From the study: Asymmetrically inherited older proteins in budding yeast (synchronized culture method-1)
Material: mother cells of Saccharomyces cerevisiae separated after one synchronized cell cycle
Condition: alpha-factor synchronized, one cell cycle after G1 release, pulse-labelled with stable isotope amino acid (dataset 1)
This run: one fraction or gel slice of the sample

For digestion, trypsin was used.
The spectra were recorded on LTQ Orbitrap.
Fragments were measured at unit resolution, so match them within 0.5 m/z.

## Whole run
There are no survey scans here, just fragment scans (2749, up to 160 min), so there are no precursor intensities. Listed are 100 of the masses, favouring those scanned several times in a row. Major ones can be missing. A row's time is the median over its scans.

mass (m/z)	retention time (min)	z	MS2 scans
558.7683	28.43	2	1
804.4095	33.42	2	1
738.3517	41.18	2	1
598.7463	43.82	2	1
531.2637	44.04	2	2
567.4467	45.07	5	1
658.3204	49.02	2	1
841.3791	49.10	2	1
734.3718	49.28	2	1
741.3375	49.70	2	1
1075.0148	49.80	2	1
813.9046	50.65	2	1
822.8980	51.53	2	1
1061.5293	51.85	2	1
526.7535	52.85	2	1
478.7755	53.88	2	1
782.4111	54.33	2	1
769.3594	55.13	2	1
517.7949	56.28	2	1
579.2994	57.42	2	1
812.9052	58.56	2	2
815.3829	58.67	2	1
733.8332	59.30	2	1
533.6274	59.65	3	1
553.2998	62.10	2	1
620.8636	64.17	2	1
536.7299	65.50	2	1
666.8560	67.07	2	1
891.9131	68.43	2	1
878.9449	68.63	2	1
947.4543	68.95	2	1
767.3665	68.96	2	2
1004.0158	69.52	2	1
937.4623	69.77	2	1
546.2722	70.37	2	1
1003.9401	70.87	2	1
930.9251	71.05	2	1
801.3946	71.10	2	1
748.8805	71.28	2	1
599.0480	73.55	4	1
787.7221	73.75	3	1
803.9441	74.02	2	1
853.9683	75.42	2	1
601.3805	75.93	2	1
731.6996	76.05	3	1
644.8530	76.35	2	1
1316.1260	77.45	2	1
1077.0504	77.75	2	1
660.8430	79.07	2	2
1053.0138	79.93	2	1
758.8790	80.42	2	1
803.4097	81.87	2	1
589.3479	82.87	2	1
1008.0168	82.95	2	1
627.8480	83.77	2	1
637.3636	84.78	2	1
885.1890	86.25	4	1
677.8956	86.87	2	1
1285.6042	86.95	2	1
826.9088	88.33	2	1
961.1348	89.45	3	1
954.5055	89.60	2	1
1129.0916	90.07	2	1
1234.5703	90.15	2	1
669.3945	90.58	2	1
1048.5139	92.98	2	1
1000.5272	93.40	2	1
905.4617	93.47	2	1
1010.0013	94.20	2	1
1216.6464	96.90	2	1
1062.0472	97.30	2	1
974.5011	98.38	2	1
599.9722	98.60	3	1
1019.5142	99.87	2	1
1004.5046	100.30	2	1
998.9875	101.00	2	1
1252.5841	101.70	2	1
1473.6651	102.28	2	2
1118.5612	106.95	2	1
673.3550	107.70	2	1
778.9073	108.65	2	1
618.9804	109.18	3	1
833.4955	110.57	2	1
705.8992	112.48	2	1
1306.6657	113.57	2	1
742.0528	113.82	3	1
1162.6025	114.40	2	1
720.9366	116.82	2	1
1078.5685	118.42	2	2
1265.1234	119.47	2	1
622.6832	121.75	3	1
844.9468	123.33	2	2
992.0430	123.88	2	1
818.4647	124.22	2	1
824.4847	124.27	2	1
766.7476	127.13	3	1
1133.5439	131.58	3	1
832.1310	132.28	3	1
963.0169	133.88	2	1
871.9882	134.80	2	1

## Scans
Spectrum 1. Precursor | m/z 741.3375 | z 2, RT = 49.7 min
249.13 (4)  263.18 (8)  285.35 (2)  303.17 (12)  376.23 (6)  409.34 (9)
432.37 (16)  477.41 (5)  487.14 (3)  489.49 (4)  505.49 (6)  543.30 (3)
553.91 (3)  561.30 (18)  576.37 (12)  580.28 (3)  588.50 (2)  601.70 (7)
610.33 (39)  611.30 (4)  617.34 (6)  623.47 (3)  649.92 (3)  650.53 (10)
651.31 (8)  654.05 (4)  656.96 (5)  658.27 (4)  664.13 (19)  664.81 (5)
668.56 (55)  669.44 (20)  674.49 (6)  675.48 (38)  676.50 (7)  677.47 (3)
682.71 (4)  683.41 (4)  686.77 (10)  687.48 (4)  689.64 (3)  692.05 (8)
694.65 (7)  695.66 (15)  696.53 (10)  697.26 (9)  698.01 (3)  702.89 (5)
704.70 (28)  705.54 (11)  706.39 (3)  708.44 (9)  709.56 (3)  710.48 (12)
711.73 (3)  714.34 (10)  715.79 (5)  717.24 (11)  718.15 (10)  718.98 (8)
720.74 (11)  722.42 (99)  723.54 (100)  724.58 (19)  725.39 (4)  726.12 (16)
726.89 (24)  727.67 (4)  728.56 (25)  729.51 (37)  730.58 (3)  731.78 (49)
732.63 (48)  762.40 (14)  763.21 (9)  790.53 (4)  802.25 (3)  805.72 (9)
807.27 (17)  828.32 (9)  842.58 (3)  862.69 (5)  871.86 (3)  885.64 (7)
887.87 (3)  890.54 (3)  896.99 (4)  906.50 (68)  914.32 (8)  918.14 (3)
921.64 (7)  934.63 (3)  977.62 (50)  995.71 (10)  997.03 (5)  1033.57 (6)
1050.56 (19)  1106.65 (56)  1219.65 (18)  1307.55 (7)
Suggested sequence: VYIEAC[+57.0215]ANEEQR, probability 99%
Source protein: Phosphoribomutase (PRM15, Q03262)
Explained peaks: y2 +QR (303.17), y3 +E (432.37), y4 +E (561.30), y5 +N (675.48), y7 +C[+57.0215]A (906.50), y8 +A (977.62), y9 +E (1106.65), y10 +I (1219.65), y10^2 (610.33), b2 +VY (263.18), b3 +I (376.23), b4 +E (505.49), b5 +A (576.37), b7 +C[+57.0215]A (807.27), b8 +N (921.64), b9 +E (1050.56), b11 +EQ (1307.55), y2-H2O (285.35), y4-H2O (543.30), b9-NH3 (1033.57), a4 (477.41), a6 (708.44), y5+i (676.50)

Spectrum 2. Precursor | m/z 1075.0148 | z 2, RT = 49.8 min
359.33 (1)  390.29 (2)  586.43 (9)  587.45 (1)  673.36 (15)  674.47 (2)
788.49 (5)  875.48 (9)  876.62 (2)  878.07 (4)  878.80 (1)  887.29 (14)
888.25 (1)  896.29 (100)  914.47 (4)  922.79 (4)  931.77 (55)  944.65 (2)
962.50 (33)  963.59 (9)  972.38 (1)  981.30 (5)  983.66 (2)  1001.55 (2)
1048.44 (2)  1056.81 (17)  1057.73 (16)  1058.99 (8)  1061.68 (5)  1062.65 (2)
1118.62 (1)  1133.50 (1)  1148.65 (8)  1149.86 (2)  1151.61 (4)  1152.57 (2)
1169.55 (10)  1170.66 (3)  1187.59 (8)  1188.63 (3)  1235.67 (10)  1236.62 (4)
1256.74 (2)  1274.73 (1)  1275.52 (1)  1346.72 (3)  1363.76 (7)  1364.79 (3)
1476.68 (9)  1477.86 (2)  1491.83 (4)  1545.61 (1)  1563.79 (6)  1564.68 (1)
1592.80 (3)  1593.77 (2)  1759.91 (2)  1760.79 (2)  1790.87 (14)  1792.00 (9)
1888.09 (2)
Suggested sequence: STVAPTTQQSSVSSDSPVQDK, probability 99%
Source protein: Congo red hypersensitive protein 1 (CRH1, P53301)
Explained peaks: y3 +QDK (390.29), y5 +PV (586.43), y6 +S (673.36), y7 +D (788.49), y8 +S (875.48), y9 +S (962.50), y10 +V (1061.68), y11 +S (1148.65), y12 +S (1235.67), y13 +Q (1363.76), y14 +Q (1491.83), y15 +T (1592.80), y17 +PT (1790.87), y17^2 (896.29), y18^2 +A (931.77), y19^2 +V (981.30), b9 (914.47), b10 +S (1001.55), b12 +SV (1187.59), b13 +S (1274.73), b15 +SD (1476.68), b16 +S (1563.79), b18 +PV (1759.91), y13-NH3 (1346.72), b12-H2O (1169.55), y5+i (587.45), y6+i (674.47), y8+i (876.62), y9+i (963.59), y10+i (1062.65), b12+i (1188.63), y12+i (1236.62), y13+i (1364.79), b15+i (1477.86), b16+i (1564.68), y15+i (1593.77), b18+i (1760.79), y17+i (1792.00)

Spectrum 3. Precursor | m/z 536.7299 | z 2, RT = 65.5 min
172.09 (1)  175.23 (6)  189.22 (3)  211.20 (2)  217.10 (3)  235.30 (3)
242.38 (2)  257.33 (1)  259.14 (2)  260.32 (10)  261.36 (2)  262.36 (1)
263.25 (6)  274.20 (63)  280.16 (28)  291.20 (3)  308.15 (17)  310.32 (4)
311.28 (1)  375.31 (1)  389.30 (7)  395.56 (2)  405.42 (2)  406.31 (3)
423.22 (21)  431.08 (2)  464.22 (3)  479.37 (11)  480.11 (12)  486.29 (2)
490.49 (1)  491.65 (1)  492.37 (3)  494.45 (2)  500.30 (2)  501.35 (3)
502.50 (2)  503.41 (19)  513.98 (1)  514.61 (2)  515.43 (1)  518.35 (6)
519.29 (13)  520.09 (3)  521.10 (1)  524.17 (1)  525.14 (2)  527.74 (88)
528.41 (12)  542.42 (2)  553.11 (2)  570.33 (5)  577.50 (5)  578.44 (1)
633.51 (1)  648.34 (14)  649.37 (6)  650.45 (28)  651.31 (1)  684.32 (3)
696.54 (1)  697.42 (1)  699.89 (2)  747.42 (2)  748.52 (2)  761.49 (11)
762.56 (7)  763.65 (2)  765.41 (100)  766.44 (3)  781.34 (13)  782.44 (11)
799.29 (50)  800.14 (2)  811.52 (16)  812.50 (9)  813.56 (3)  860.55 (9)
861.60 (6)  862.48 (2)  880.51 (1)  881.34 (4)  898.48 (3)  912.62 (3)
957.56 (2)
Suggested sequence: C[+57.0215]FDFNDVR, probability 99%
Source protein: Tricalbin-3 (TCB3, Q03640)
Explained peaks: y1 +R (175.23), y2 +V (274.20), y3 +D (389.30), y4 +N (503.41), y5 +F (650.45), y6 +D (765.41), y7 +F (912.62), b2 +C[+57.0215]F (308.15), b3 +D (423.22), b4 +F (570.33), b5 +N (684.32), b6 +D (799.29), b7 +V (898.48), b6-H2O (781.34), b7-NH3 (881.34), a2 (280.16), parent-H2O^2 (527.74), y5+i (651.31), y6+i (766.44), b6+i (800.14)

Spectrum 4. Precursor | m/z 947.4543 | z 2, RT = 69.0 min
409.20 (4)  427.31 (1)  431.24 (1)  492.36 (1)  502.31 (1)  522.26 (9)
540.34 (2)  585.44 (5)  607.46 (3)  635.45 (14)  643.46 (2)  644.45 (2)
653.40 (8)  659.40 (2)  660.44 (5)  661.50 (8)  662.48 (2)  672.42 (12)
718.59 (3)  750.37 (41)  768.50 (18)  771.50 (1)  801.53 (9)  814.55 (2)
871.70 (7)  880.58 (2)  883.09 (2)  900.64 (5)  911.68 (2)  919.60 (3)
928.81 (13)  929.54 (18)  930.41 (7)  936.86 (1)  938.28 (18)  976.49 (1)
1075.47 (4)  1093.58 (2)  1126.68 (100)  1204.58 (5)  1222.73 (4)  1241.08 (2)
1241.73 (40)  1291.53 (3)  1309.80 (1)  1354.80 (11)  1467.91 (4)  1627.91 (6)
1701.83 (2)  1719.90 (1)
Suggested sequence: EHC[+57.0215]LIDPEVESPELAR, probability 99%
Source protein: Oxysterol-binding protein homolog 4 (KES1, P35844)
Explained peaks: y5 (585.44), y6 +S (672.42), y7 +E (801.53), y8 +V (900.64), y10 +PE (1126.68), y11 +D (1241.73), y12 +I (1354.80), y13 +L (1467.91), y14 +C[+57.0215] (1627.91), y14^2 (814.55), y15^2 +H (883.09), b3 +EHC[+57.0215] (427.31), b4 +L (540.34), b5 +I (653.40), b6 +D (768.50), b9 +PEV (1093.58), b10 +E (1222.73), b15 (1719.90), b3-H2O (409.20), b4-H2O (522.26), b5-H2O (635.45), b6-H2O (750.37), b8-H2O (976.49), b9-H2O (1075.47), b10-H2O (1204.58), b11-H2O (1291.53), b15-H2O (1701.83), parent-H2O^2 (938.28)

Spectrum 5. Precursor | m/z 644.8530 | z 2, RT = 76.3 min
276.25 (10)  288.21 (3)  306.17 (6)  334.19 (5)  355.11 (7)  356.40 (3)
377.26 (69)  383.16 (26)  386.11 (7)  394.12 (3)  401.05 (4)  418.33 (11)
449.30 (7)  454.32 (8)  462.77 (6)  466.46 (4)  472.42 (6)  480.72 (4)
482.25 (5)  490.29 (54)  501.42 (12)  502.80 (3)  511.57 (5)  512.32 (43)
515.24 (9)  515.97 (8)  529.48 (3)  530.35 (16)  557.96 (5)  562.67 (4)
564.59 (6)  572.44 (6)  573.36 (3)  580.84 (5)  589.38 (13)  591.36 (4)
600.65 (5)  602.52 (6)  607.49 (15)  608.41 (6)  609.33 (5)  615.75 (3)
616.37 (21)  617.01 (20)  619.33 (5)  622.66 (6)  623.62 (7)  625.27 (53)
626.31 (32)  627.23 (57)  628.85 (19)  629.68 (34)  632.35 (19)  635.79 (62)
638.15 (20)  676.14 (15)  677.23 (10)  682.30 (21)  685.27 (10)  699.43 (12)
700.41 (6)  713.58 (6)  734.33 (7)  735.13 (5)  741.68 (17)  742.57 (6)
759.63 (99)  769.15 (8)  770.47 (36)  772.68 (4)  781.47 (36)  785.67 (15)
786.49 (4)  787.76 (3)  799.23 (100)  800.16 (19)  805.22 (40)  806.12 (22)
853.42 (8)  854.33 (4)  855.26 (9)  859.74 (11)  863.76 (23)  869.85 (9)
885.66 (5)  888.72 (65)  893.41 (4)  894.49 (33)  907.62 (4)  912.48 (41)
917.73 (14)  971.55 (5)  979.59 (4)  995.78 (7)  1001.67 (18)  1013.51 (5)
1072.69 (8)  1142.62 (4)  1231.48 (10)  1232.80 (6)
Suggested sequence: ESALELGVLTEK, probability 99%
Source protein: Fumarate hydratase, mitochondrial (FUM1, P08417)
Explained peaks: y2 +EK (276.25), y3 +T (377.26), y4 +L (490.29), y5 +V (589.38), y7 +LG (759.63), y8 +E (888.72), y9 +L (1001.67), y9^2 (501.42), y10 +A (1072.69), b3 +ESA (288.21), b5 +LE (530.35), b8 +LGV (799.23), b9 +L (912.48), b10 +T (1013.51), y5-NH3 (572.44), b4-H2O (383.16), b5-H2O (512.32), b6-H2O (625.27), b7-H2O (682.30), b8-H2O (781.47), b9-H2O (894.49), parent-H2O^2 (635.79), b8+i (800.16)

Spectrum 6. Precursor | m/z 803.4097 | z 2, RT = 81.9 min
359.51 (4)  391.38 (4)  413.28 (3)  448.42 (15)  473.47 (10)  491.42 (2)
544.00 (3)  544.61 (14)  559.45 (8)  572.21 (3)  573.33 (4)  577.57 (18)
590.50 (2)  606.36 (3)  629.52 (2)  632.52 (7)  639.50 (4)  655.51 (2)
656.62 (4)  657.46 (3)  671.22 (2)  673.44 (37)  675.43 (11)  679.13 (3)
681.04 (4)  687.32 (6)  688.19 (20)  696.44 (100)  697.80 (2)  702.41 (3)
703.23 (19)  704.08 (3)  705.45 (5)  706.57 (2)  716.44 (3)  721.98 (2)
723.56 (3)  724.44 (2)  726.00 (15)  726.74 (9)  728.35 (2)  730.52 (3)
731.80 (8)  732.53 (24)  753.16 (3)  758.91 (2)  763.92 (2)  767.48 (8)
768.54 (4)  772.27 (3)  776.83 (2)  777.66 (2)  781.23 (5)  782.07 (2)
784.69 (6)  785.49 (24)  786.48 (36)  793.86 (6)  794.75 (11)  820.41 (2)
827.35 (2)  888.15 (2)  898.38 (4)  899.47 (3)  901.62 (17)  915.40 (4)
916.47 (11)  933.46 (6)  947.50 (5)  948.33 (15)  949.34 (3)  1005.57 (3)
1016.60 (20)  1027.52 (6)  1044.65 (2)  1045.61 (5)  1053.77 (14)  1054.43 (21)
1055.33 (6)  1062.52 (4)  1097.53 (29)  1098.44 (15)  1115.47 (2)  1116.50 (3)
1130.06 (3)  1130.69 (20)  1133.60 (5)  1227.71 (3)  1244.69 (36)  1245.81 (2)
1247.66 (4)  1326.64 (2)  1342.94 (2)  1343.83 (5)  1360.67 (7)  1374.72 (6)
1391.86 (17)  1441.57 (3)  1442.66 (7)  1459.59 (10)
Suggested sequence: TLFNNDDIEANLVK, probability 99%
Source protein: Cell division control protein 3 (CDC3, P32457)
Explained peaks: y3 +LVK (359.51), y4 +N (473.47), y5 +A (544.61), y6 +E (673.44), y7 +I (786.48), y8 +D (901.62), y9 +D (1016.60), y10 +N (1130.69), y11 +N (1244.69), y12 +F (1391.86), y12^2 (696.44), b5 (590.50), b6 +D (705.45), b7 +D (820.41), b8 +I (933.46), b9 +E (1062.52), b10 +A (1133.60), b11 +N (1247.66), b12 +L (1360.67), b13 +V (1459.59), y6-H2O (655.51), y11-NH3 (1227.71), y12-NH3 (1374.72), b5-NH3 (573.33), b6-H2O (687.32), b8-NH3 (916.47), b9-H2O (1044.65), b9-NH3 (1045.61), b10-NH3 (1116.50), b12-NH3 (1343.83), a4 (448.42), parent-H2O^2 (794.75), b6+i (706.57), y11+i (1245.81)

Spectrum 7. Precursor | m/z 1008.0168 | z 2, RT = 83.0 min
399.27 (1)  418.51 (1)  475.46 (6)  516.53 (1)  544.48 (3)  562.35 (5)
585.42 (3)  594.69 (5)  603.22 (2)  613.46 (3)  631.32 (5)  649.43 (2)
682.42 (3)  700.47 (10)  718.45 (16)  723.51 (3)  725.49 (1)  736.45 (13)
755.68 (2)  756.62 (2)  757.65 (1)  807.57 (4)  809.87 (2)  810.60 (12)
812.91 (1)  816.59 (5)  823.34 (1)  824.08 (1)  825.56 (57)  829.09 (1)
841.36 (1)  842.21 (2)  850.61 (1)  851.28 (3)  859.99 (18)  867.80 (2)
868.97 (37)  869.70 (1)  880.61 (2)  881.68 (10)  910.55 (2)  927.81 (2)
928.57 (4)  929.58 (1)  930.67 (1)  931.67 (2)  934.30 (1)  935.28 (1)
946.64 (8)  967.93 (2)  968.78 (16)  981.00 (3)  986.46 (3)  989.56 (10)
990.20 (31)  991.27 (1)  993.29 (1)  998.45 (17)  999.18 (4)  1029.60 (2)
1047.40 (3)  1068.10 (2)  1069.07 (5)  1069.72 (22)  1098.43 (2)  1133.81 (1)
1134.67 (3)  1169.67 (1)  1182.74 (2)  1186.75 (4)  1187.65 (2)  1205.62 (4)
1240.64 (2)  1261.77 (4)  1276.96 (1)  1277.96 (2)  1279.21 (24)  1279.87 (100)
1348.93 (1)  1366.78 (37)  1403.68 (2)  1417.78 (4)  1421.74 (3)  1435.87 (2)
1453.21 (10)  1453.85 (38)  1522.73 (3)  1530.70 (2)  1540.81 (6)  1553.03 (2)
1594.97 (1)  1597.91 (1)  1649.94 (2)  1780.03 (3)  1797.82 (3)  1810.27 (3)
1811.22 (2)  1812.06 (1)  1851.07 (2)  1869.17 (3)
Suggested sequence: YDSPVSSPITSASELGSIAK[+6.0201], probability 99%
Source protein: Bud neck protein 5 (BNI5, P53890)
Explained peaks: y6 (594.69), y7 +E (723.51), y8 +S (810.60), y9 +A (881.68), y10 +S (968.78), y11 +T (1069.72), y12 +I (1182.74), y13 +P (1279.87), y14 +S (1366.78), y15 +S (1453.85), y16 +V (1553.03), y17 +P (1649.94), y17^2 (825.56), y18^2 +S (868.97), b5 (562.35), b6 +S (649.43), b7 +S (736.45), b9 +PI (946.64), b11 +TS (1134.67), b12 +A (1205.62), b14 +SE (1421.74), y13-H2O (1261.77), y15-H2O (1435.87), y18-H2O^2 (859.99), b5-H2O (544.48), b6-H2O (631.32), b7-H2O (718.45), b9-H2O (928.57), b10-H2O (1029.60), parent-H2O^2 (999.18), b9-H2O+i (929.58)

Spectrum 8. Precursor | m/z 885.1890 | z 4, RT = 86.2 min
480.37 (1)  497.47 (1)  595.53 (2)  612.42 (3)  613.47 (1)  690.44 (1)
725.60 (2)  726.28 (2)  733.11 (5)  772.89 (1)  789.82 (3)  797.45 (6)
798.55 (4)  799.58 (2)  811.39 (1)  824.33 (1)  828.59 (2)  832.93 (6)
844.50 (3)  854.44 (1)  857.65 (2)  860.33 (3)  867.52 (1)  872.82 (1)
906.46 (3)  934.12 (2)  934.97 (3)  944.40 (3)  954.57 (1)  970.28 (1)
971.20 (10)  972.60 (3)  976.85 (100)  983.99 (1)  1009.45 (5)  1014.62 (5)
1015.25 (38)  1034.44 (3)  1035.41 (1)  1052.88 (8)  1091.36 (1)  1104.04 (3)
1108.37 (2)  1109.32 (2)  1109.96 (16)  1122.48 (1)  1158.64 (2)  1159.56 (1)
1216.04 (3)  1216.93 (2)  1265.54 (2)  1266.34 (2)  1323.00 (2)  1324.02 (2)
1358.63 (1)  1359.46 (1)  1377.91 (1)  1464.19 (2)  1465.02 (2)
Suggested sequence: LVGNLDPNADVDTFTVC[+57.0215]EKPGQGIHAVSELADR, probability 90%
Source protein: Nuclear protein localization protein 4 (NPL4, P33755)
Explained peaks: y8 (860.33), y24^2 (1323.00), y28^3 (1014.62), b6 (612.42), b10 (1009.45), b6+i (613.47)

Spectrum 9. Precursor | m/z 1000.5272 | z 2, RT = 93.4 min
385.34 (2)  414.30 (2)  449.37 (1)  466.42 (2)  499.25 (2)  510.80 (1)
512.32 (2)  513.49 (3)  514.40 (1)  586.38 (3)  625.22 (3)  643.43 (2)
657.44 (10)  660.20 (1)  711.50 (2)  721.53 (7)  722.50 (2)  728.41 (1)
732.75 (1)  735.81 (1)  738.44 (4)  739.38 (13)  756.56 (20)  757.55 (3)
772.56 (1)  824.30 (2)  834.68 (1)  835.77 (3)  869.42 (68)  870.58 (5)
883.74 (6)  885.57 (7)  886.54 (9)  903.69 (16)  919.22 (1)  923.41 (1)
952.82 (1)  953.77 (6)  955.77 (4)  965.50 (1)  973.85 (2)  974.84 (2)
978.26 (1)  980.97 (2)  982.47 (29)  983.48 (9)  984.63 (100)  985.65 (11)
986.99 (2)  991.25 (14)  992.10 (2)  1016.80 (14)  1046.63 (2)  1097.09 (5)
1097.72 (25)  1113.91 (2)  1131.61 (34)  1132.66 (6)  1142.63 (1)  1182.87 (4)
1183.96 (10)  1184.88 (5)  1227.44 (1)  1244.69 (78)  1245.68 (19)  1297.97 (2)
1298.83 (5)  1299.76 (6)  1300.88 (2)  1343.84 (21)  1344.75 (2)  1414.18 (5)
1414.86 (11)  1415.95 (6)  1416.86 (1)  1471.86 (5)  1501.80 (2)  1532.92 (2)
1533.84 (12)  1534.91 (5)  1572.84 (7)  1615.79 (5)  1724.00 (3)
Suggested sequence: ISNITQVFIDPDASNPIR, probability 99%
Source protein: Very long-chain fatty acid transport protein (FAT1, P38225)
Explained peaks: y4 (499.25), y5 +S (586.38), y7 +DA (772.56), y8 +P (869.42), y9 +D (984.63), y10 +I (1097.72), y11 +F (1244.69), y13 +QV (1471.86), y14 +T (1572.84), b7 (756.56), b8 +F (903.69), b9 +I (1016.80), b10 +D (1131.61), b13 +PDA (1414.86), b14 +S (1501.80), b15 +N (1615.79), b5-NH3 (512.32), b7-H2O (738.44), b7-NH3 (739.38), b8-H2O (885.57), b8-NH3 (886.54), b6 or y6 (657.44), y12 or b12 (1343.84), b7+i (757.55), y8+i (870.58), y9+i (985.65), b10+i (1132.66), y11+i (1245.68), b13+i (1415.95)

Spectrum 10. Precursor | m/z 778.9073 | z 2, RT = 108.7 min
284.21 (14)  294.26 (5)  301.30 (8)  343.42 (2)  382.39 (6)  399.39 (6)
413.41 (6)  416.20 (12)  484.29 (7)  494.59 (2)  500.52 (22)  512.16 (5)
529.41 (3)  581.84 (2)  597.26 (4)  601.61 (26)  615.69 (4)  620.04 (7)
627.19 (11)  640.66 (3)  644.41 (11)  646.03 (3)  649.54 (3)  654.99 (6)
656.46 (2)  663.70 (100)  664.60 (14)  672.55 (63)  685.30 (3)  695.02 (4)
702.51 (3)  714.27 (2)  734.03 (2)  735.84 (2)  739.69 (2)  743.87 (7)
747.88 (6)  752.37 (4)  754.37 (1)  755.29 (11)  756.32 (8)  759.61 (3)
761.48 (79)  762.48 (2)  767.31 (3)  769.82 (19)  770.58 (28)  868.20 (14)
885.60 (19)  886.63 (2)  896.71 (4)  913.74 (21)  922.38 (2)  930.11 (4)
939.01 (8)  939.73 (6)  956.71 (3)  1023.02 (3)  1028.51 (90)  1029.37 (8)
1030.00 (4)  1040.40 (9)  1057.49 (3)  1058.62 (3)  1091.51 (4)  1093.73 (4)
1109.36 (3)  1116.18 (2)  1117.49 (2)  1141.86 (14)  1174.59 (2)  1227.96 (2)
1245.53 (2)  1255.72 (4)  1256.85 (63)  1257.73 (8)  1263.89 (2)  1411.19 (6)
Suggested sequence: WNDIDQIATSLFK[+6.0201], probability 99%
Source protein: DNA primase small subunit (PRI1, P10363)
Explained peaks: y3 +LFK[+6.0201] (413.41), y4 +S (500.52), y5 +T (601.61), y6 +A (672.55), y8 +QI (913.74), y9 +D (1028.51), y10 +I (1141.86), y11 +D (1256.85), b2 +WN (301.30), b3 +D (416.20), b4 +I (529.41), b5 +D (644.41), b7 +QI (885.60), b8 +A (956.71), y8-NH3 (896.71), b2-NH3 (284.21), b3-NH3 (399.39), b6-H2O (754.37), parent-H2O^2 (769.82), b7+i (886.63), y9+i (1029.37)

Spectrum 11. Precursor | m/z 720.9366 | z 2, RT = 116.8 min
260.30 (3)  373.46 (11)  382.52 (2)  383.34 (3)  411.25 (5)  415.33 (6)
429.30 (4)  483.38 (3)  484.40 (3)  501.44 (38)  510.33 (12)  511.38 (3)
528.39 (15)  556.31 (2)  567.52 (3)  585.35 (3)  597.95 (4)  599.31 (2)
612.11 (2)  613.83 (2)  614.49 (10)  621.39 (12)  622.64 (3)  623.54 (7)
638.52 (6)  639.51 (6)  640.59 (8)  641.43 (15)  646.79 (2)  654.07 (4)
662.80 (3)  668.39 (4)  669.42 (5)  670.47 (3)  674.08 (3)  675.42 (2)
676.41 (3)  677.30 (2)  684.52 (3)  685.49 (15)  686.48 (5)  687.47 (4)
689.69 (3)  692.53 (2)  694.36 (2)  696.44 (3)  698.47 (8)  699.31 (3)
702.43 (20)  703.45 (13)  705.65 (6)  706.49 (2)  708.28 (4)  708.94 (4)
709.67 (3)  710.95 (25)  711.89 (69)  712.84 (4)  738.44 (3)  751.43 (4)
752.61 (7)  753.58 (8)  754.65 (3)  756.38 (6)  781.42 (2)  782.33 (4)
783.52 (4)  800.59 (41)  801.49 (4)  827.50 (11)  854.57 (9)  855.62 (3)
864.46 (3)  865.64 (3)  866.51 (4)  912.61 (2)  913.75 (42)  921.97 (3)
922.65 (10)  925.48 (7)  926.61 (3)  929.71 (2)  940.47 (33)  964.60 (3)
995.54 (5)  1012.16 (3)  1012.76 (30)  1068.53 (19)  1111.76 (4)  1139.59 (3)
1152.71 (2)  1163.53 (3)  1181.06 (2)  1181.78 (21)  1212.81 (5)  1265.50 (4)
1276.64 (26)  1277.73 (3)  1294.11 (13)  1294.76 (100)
Suggested sequence: IDTVVLDALQLLK, probability 99%
Source protein: Adenylyl cyclase-associated protein (SRV2, P17555)
Explained peaks: y2 +LK (260.30), y3 +L (373.46), y4 +Q (501.44), y5 +L (614.49), y6 +A (685.49), y7 +D (800.59), y8 +L (913.75), y9 +V (1012.76), y10 +V (1111.76), y11 +T (1212.81), b4 (429.30), b5 +V (528.39), b6 +L (641.43), b8 +DA (827.50), b9 +L (940.47), b10 +Q (1068.53), b11 +L (1181.78), b12 +L (1294.76), y4-H2O (483.38), y4-NH3 (484.40), b4-H2O (411.25), b5-H2O (510.33), b6-H2O (623.54), b7-H2O (738.44), b9-H2O (922.65), parent-H2O^2 (711.89), y6+i (686.48), y7+i (801.49)

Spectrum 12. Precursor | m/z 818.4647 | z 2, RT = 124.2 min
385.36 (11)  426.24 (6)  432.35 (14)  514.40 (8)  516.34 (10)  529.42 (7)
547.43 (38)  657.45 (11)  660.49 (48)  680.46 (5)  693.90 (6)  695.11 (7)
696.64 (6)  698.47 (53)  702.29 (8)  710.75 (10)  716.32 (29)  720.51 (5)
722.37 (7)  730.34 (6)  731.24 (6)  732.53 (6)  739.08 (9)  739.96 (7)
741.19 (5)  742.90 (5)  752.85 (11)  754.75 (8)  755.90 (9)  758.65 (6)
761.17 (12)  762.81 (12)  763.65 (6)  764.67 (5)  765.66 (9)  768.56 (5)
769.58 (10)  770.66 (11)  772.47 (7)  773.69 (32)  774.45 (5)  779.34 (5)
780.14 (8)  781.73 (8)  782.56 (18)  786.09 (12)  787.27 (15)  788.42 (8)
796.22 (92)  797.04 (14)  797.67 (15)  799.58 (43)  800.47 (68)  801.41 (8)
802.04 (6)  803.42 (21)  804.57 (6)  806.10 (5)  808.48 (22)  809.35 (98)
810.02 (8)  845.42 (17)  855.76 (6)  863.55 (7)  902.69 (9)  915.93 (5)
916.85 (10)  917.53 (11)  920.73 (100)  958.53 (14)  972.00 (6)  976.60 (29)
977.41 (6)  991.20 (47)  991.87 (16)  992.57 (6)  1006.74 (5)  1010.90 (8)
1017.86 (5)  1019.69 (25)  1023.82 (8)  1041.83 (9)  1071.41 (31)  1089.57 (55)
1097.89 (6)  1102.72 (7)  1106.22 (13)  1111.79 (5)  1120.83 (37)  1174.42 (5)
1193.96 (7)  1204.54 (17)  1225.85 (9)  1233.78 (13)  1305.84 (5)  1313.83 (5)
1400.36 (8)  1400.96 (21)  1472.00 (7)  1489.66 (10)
Suggested sequence: SSDILTVFLIDTIAK, probability 99%
Source protein: Dipeptidyl aminopeptidase B (DAP2, P18962)
Explained peaks: y4 (432.35), y5 +D (547.43), y6 +I (660.49), y7 +L (773.69), y8 +F (920.73), y9 +V (1019.69), y10 +T (1120.83), y11 +L (1233.78), b5 (516.34), b7 +TV (716.32), b8 +F (863.55), b9 +L (976.60), b10 +I (1089.57), b11 +D (1204.54), b12 +T (1305.84), y5-H2O (529.42), y8-H2O (902.69), y10-H2O (1102.72), b4-H2O (385.36), b7-H2O (698.47), b8-H2O (845.42), b9-H2O (958.53), b13-H2O (1400.96), b14-H2O (1472.00), parent-H2O^2 (809.35), b9+i (977.41)

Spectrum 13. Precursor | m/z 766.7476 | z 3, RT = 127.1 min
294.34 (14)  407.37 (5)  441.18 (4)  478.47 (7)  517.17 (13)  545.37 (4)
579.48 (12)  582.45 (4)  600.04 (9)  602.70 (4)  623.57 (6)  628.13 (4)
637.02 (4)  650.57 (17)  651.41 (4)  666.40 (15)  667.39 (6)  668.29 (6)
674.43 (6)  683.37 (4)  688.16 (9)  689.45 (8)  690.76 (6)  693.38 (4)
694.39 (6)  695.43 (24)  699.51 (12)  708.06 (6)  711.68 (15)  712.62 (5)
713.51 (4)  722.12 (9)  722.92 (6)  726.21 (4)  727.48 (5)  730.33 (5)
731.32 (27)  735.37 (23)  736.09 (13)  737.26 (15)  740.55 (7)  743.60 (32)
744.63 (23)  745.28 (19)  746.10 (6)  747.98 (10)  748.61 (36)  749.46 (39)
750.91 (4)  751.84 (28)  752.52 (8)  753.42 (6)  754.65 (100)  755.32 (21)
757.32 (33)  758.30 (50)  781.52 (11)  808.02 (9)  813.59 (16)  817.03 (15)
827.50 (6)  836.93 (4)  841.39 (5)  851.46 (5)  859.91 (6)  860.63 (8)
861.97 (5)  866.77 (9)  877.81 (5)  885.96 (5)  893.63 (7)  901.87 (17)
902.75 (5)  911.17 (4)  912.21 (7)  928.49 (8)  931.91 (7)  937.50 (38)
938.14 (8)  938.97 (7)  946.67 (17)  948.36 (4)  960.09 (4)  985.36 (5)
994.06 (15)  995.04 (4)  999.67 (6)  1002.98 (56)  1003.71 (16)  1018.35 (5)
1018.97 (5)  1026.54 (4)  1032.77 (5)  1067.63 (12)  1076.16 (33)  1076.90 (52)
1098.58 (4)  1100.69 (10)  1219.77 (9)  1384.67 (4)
Suggested sequence: QLTDSTGGVLLLTDAFSTAIFK, probability 90%
Source protein: Protein transport protein SEC23 (SEC23, P15303)
Explained peaks: y2 +FK (294.34), y5 +TAI (579.48), y6 +S (666.40), y7 +F (813.59), y10 +TDA (1100.69), b5 (545.37), b12^2 (600.04), b13^2 +T (650.57), b15^2 +DA (743.60), b16^2 +F (817.03), b19^2 +STA (946.67), b20^2 +I (1002.98), b21^2 +F (1076.90), b4-NH3 (441.18), b9-H2O (841.39), b16-H2O^2 (808.02), b18-H2O^2 (901.87), b19-H2O^2 (937.50), b20-H2O^2 (994.06), a5 (517.17), b21-H2O^2 or b11-H2O (1067.63), y6+i (667.39)

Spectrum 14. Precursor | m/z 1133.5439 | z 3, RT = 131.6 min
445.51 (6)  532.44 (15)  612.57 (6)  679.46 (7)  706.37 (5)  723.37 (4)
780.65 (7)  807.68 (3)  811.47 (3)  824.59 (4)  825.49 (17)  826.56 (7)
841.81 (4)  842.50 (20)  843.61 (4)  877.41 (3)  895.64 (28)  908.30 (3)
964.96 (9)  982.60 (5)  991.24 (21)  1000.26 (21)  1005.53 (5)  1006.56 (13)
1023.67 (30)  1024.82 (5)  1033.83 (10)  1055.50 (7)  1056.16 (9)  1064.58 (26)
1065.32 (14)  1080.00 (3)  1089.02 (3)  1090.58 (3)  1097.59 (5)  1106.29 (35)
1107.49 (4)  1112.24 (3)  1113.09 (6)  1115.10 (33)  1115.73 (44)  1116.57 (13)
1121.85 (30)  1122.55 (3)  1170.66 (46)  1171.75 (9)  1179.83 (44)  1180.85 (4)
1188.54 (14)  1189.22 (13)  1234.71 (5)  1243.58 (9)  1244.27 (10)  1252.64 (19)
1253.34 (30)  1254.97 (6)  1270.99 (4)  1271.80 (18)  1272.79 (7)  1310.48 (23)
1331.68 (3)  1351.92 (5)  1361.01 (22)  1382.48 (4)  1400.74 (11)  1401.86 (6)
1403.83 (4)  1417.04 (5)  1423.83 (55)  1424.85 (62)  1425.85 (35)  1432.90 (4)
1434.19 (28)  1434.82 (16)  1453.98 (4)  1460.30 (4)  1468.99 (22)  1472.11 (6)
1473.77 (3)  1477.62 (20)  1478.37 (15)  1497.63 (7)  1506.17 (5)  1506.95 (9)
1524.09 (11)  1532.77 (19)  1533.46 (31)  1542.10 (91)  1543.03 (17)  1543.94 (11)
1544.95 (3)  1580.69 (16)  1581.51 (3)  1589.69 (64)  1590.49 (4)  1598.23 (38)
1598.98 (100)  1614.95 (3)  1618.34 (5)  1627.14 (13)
Suggested sequence: EFGTTPEKPEETPLEELAETFQDTFSGALGK, probability 99%
Source protein: Fatty acid synthase subunit alpha (FAS2, P19097)
Explained peaks: y5 (445.51), y6 +S (532.44), y7 +F (679.46), y8 +T (780.65), y9 +D (895.64), y10 +Q (1023.67), y11 +F (1170.66), y12 +T (1271.80), y13 +E (1400.74), y28^2 (1533.46), b16^2 (908.30), b17^2 +L (964.96), b18^2 +A (1000.26), b19^2 +E (1064.58), b20^2 +T (1115.10), b21^2 +F (1188.54), b22^2 +Q (1252.64), b24^2 +DT (1361.01), b25^2 +F (1434.19), b26^2 +S (1477.62), b28^2 +GA (1542.10), b29^2 +L (1598.23), y10-H2O (1005.53), y10-NH3 (1006.56), b18-H2O^2 (991.24), b20-H2O^2 (1106.29), b21-H2O^2 (1179.83), b26-H2O^2 (1468.99), b23^2 or y24-H2O^2 (1310.48), y10+i (1024.82), y11+i (1171.75), y12+i (1272.79), y13+i (1401.86)

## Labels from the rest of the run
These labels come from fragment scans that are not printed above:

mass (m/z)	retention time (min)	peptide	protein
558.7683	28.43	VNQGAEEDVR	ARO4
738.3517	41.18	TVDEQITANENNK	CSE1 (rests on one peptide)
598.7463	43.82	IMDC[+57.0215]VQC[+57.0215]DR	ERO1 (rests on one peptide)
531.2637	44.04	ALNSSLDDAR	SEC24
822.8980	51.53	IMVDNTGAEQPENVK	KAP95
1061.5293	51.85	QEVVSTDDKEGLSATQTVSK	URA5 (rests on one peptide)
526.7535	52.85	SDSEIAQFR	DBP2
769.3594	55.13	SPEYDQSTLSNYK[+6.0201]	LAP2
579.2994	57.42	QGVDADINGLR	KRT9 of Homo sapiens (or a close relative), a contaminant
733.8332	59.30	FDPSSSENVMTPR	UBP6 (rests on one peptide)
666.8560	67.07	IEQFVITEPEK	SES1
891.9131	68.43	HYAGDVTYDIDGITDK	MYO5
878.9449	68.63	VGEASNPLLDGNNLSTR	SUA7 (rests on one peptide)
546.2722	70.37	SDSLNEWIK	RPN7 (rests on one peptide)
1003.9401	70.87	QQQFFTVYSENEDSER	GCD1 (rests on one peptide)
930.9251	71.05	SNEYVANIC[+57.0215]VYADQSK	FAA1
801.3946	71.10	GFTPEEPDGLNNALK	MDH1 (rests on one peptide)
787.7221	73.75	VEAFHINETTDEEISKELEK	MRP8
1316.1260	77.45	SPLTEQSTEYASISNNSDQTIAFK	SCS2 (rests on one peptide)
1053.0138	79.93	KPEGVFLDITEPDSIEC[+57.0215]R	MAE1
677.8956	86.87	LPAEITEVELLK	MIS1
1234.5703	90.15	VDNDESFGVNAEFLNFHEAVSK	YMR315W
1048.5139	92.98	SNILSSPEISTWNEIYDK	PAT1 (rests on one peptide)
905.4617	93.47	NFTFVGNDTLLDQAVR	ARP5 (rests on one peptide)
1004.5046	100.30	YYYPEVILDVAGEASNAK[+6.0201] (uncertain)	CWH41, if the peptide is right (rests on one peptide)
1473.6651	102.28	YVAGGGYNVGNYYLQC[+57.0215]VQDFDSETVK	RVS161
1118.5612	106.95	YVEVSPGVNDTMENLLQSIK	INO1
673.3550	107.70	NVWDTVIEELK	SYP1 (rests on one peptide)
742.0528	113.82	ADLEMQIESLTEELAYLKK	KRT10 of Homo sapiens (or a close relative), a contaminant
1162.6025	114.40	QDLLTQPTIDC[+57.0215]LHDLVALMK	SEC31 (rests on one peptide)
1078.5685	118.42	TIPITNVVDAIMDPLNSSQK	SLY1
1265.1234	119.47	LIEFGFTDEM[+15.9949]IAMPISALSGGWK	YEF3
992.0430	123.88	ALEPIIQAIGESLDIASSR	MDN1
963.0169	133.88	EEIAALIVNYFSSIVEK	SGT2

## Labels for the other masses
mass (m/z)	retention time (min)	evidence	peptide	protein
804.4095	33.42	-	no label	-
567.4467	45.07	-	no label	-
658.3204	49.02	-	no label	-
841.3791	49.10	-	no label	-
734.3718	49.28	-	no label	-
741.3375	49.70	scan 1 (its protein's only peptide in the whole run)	VYIEAC[+57.0215]ANEEQR	PRM15 (rests on one peptide)
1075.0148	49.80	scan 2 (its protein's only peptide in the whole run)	STVAPTTQQSSVSSDSPVQDK	CRH1 (rests on one peptide)
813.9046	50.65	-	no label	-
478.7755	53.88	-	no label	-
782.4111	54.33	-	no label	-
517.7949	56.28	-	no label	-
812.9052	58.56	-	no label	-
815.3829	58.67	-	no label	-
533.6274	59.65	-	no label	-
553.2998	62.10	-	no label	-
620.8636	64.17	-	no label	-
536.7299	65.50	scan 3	C[+57.0215]FDFNDVR	TCB3
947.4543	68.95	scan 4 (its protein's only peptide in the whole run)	EHC[+57.0215]LIDPEVESPELAR	KES1 (rests on one peptide)
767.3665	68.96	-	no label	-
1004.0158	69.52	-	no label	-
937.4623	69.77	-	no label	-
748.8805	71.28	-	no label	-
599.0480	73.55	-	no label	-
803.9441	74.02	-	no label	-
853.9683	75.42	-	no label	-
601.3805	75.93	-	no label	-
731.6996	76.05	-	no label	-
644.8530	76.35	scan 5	ESALELGVLTEK	FUM1
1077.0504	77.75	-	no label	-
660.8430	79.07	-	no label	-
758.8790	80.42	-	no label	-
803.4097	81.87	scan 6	TLFNNDDIEANLVK	CDC3
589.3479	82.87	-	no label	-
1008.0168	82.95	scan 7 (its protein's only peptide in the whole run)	YDSPVSSPITSASELGSIAK[+6.0201]	BNI5 (rests on one peptide)
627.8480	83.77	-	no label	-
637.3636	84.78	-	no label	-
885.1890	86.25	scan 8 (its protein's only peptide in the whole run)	LVGNLDPNADVDTFTVC[+57.0215]EKPGQGIHAVSELADR	NPL4 (rests on one peptide)
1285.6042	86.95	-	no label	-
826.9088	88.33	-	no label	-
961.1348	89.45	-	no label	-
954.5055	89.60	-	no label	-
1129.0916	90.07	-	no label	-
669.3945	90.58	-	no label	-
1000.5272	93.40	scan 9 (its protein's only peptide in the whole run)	ISNITQVFIDPDASNPIR	FAT1 (rests on one peptide)
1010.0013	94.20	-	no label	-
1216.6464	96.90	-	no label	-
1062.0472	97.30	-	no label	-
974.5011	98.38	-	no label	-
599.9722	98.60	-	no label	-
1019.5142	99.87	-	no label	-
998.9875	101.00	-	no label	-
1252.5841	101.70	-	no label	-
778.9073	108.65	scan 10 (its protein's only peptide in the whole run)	WNDIDQIATSLFK[+6.0201]	PRI1 (rests on one peptide)
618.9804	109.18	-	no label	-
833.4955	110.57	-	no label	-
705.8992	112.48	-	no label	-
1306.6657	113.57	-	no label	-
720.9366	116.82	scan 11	IDTVVLDALQLLK	SRV2
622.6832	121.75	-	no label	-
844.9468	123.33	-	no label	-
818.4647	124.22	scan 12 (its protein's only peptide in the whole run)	SSDILTVFLIDTIAK	DAP2 (rests on one peptide)
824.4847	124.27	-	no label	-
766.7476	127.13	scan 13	QLTDSTGGVLLLTDAFSTAIFK	SEC23
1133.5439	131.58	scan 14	EFGTTPEKPEETPLEELAETFQDTFSGALGK	FAS2
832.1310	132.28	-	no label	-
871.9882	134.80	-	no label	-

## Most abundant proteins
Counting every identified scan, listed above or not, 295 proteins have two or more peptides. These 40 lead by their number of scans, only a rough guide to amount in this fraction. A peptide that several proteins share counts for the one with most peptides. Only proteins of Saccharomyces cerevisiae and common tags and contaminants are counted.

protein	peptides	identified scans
Enolase 2 (ENO2, P00925)	10	67
Pyruvate decarboxylase isozyme 1 (PDC1, P06169)	6	59
Glyceraldehyde-3-phosphate dehydrogenase 3 (TDH3, P00359)	3	39
Elongation factor 3A (YEF3, P16521)	16	36
Pyruvate kinase 1 (CDC19, P00549)	6	36
Ribosome-associated molecular chaperone SSB2 (SSB2, P40150)	6	23
Large ribosomal subunit protein eL18B (RPL18B, P0CX50)	2	23
Heat shock protein SSA2 (SSA2, P10592)	10	21
Fatty acid synthase subunit alpha (FAS2, P19097)	8	18
Actin (ACT1, P60010)	2	18
Fructose-bisphosphate aldolase (FBA1, P14540)	3	17
Elongation factor 2 (EFT1, P32324)	7	13
Fatty acid synthase subunit beta (FAS1, P07149)	9	12
ATP-dependent molecular chaperone HSC82 (HSC82, P15108)	7	12
eIF-2-alpha kinase activator GCN1 (GCN1, P33892)	10	11
Acetyl-CoA carboxylase (ACC1, Q00955)	9	11
Triosephosphate isomerase (TPI1, P00942)	2	10
ATP-dependent 6-phosphofructokinase subunit alpha (PFK1, P16861)	6	9
5-methyltetrahydropteroyltriglutamate--homocysteine methyltransferase (MET6, P05694)	6	9
Heat shock protein 60, mitochondrial (HSP60, P19882)	5	9
Plasma membrane ATPase 1 (PMA1, P05030) (or a close relative)	6	8
Elongation factor 1-beta (EFB1, P32471)	2	8
Heat shock protein homolog SSE1 (SSE1, P32589)	6	7
Serine--tRNA ligase, cytoplasmic (SES1, P07284)	6	7
Magnesium-activated aldehyde dehydrogenase, cytosolic (ALD6, P54115)	5	7
Phosphoglycerate kinase (PGK1, P00560)	5	7
Ribonucleoside-diphosphate reductase small chain 2 (RNR4, P49723)	4	7
Small ribosomal subunit protein uS7 (RPS5, P26783)	2	7
Phosphoribosylformylglycinamidine synthase (ADE6, P38972)	6	6
Arginine--tRNA ligase, cytoplasmic (YDR341C, Q05506)	5	6
Threonine--tRNA ligase, cytoplasmic (THS1, P04801)	5	6
Bifunctional purine biosynthesis protein ADE16 (ADE16, P54113)	5	6
Hexokinase-2 (HXK2, P04807)	5	6
Valine--tRNA ligase, mitochondrial (VAS1, P07806)	5	6
Keratin, type I cytoskeletal 9 (KRT9, P35527, Homo sapiens), a common contaminant	5	6
Ribosome-associated complex subunit SSZ1 (SSZ1, P38788)	4	6
Protein BMH1 (BMH1, P29311)	4	6
NADP-specific glutamate dehydrogenase 1 (GDH1, P07262)	4	6
Elongation factor 1-gamma 2 (TEF4, P36008)	4	6
Glucose-6-phosphate isomerase (PGI1, P12709)	3	6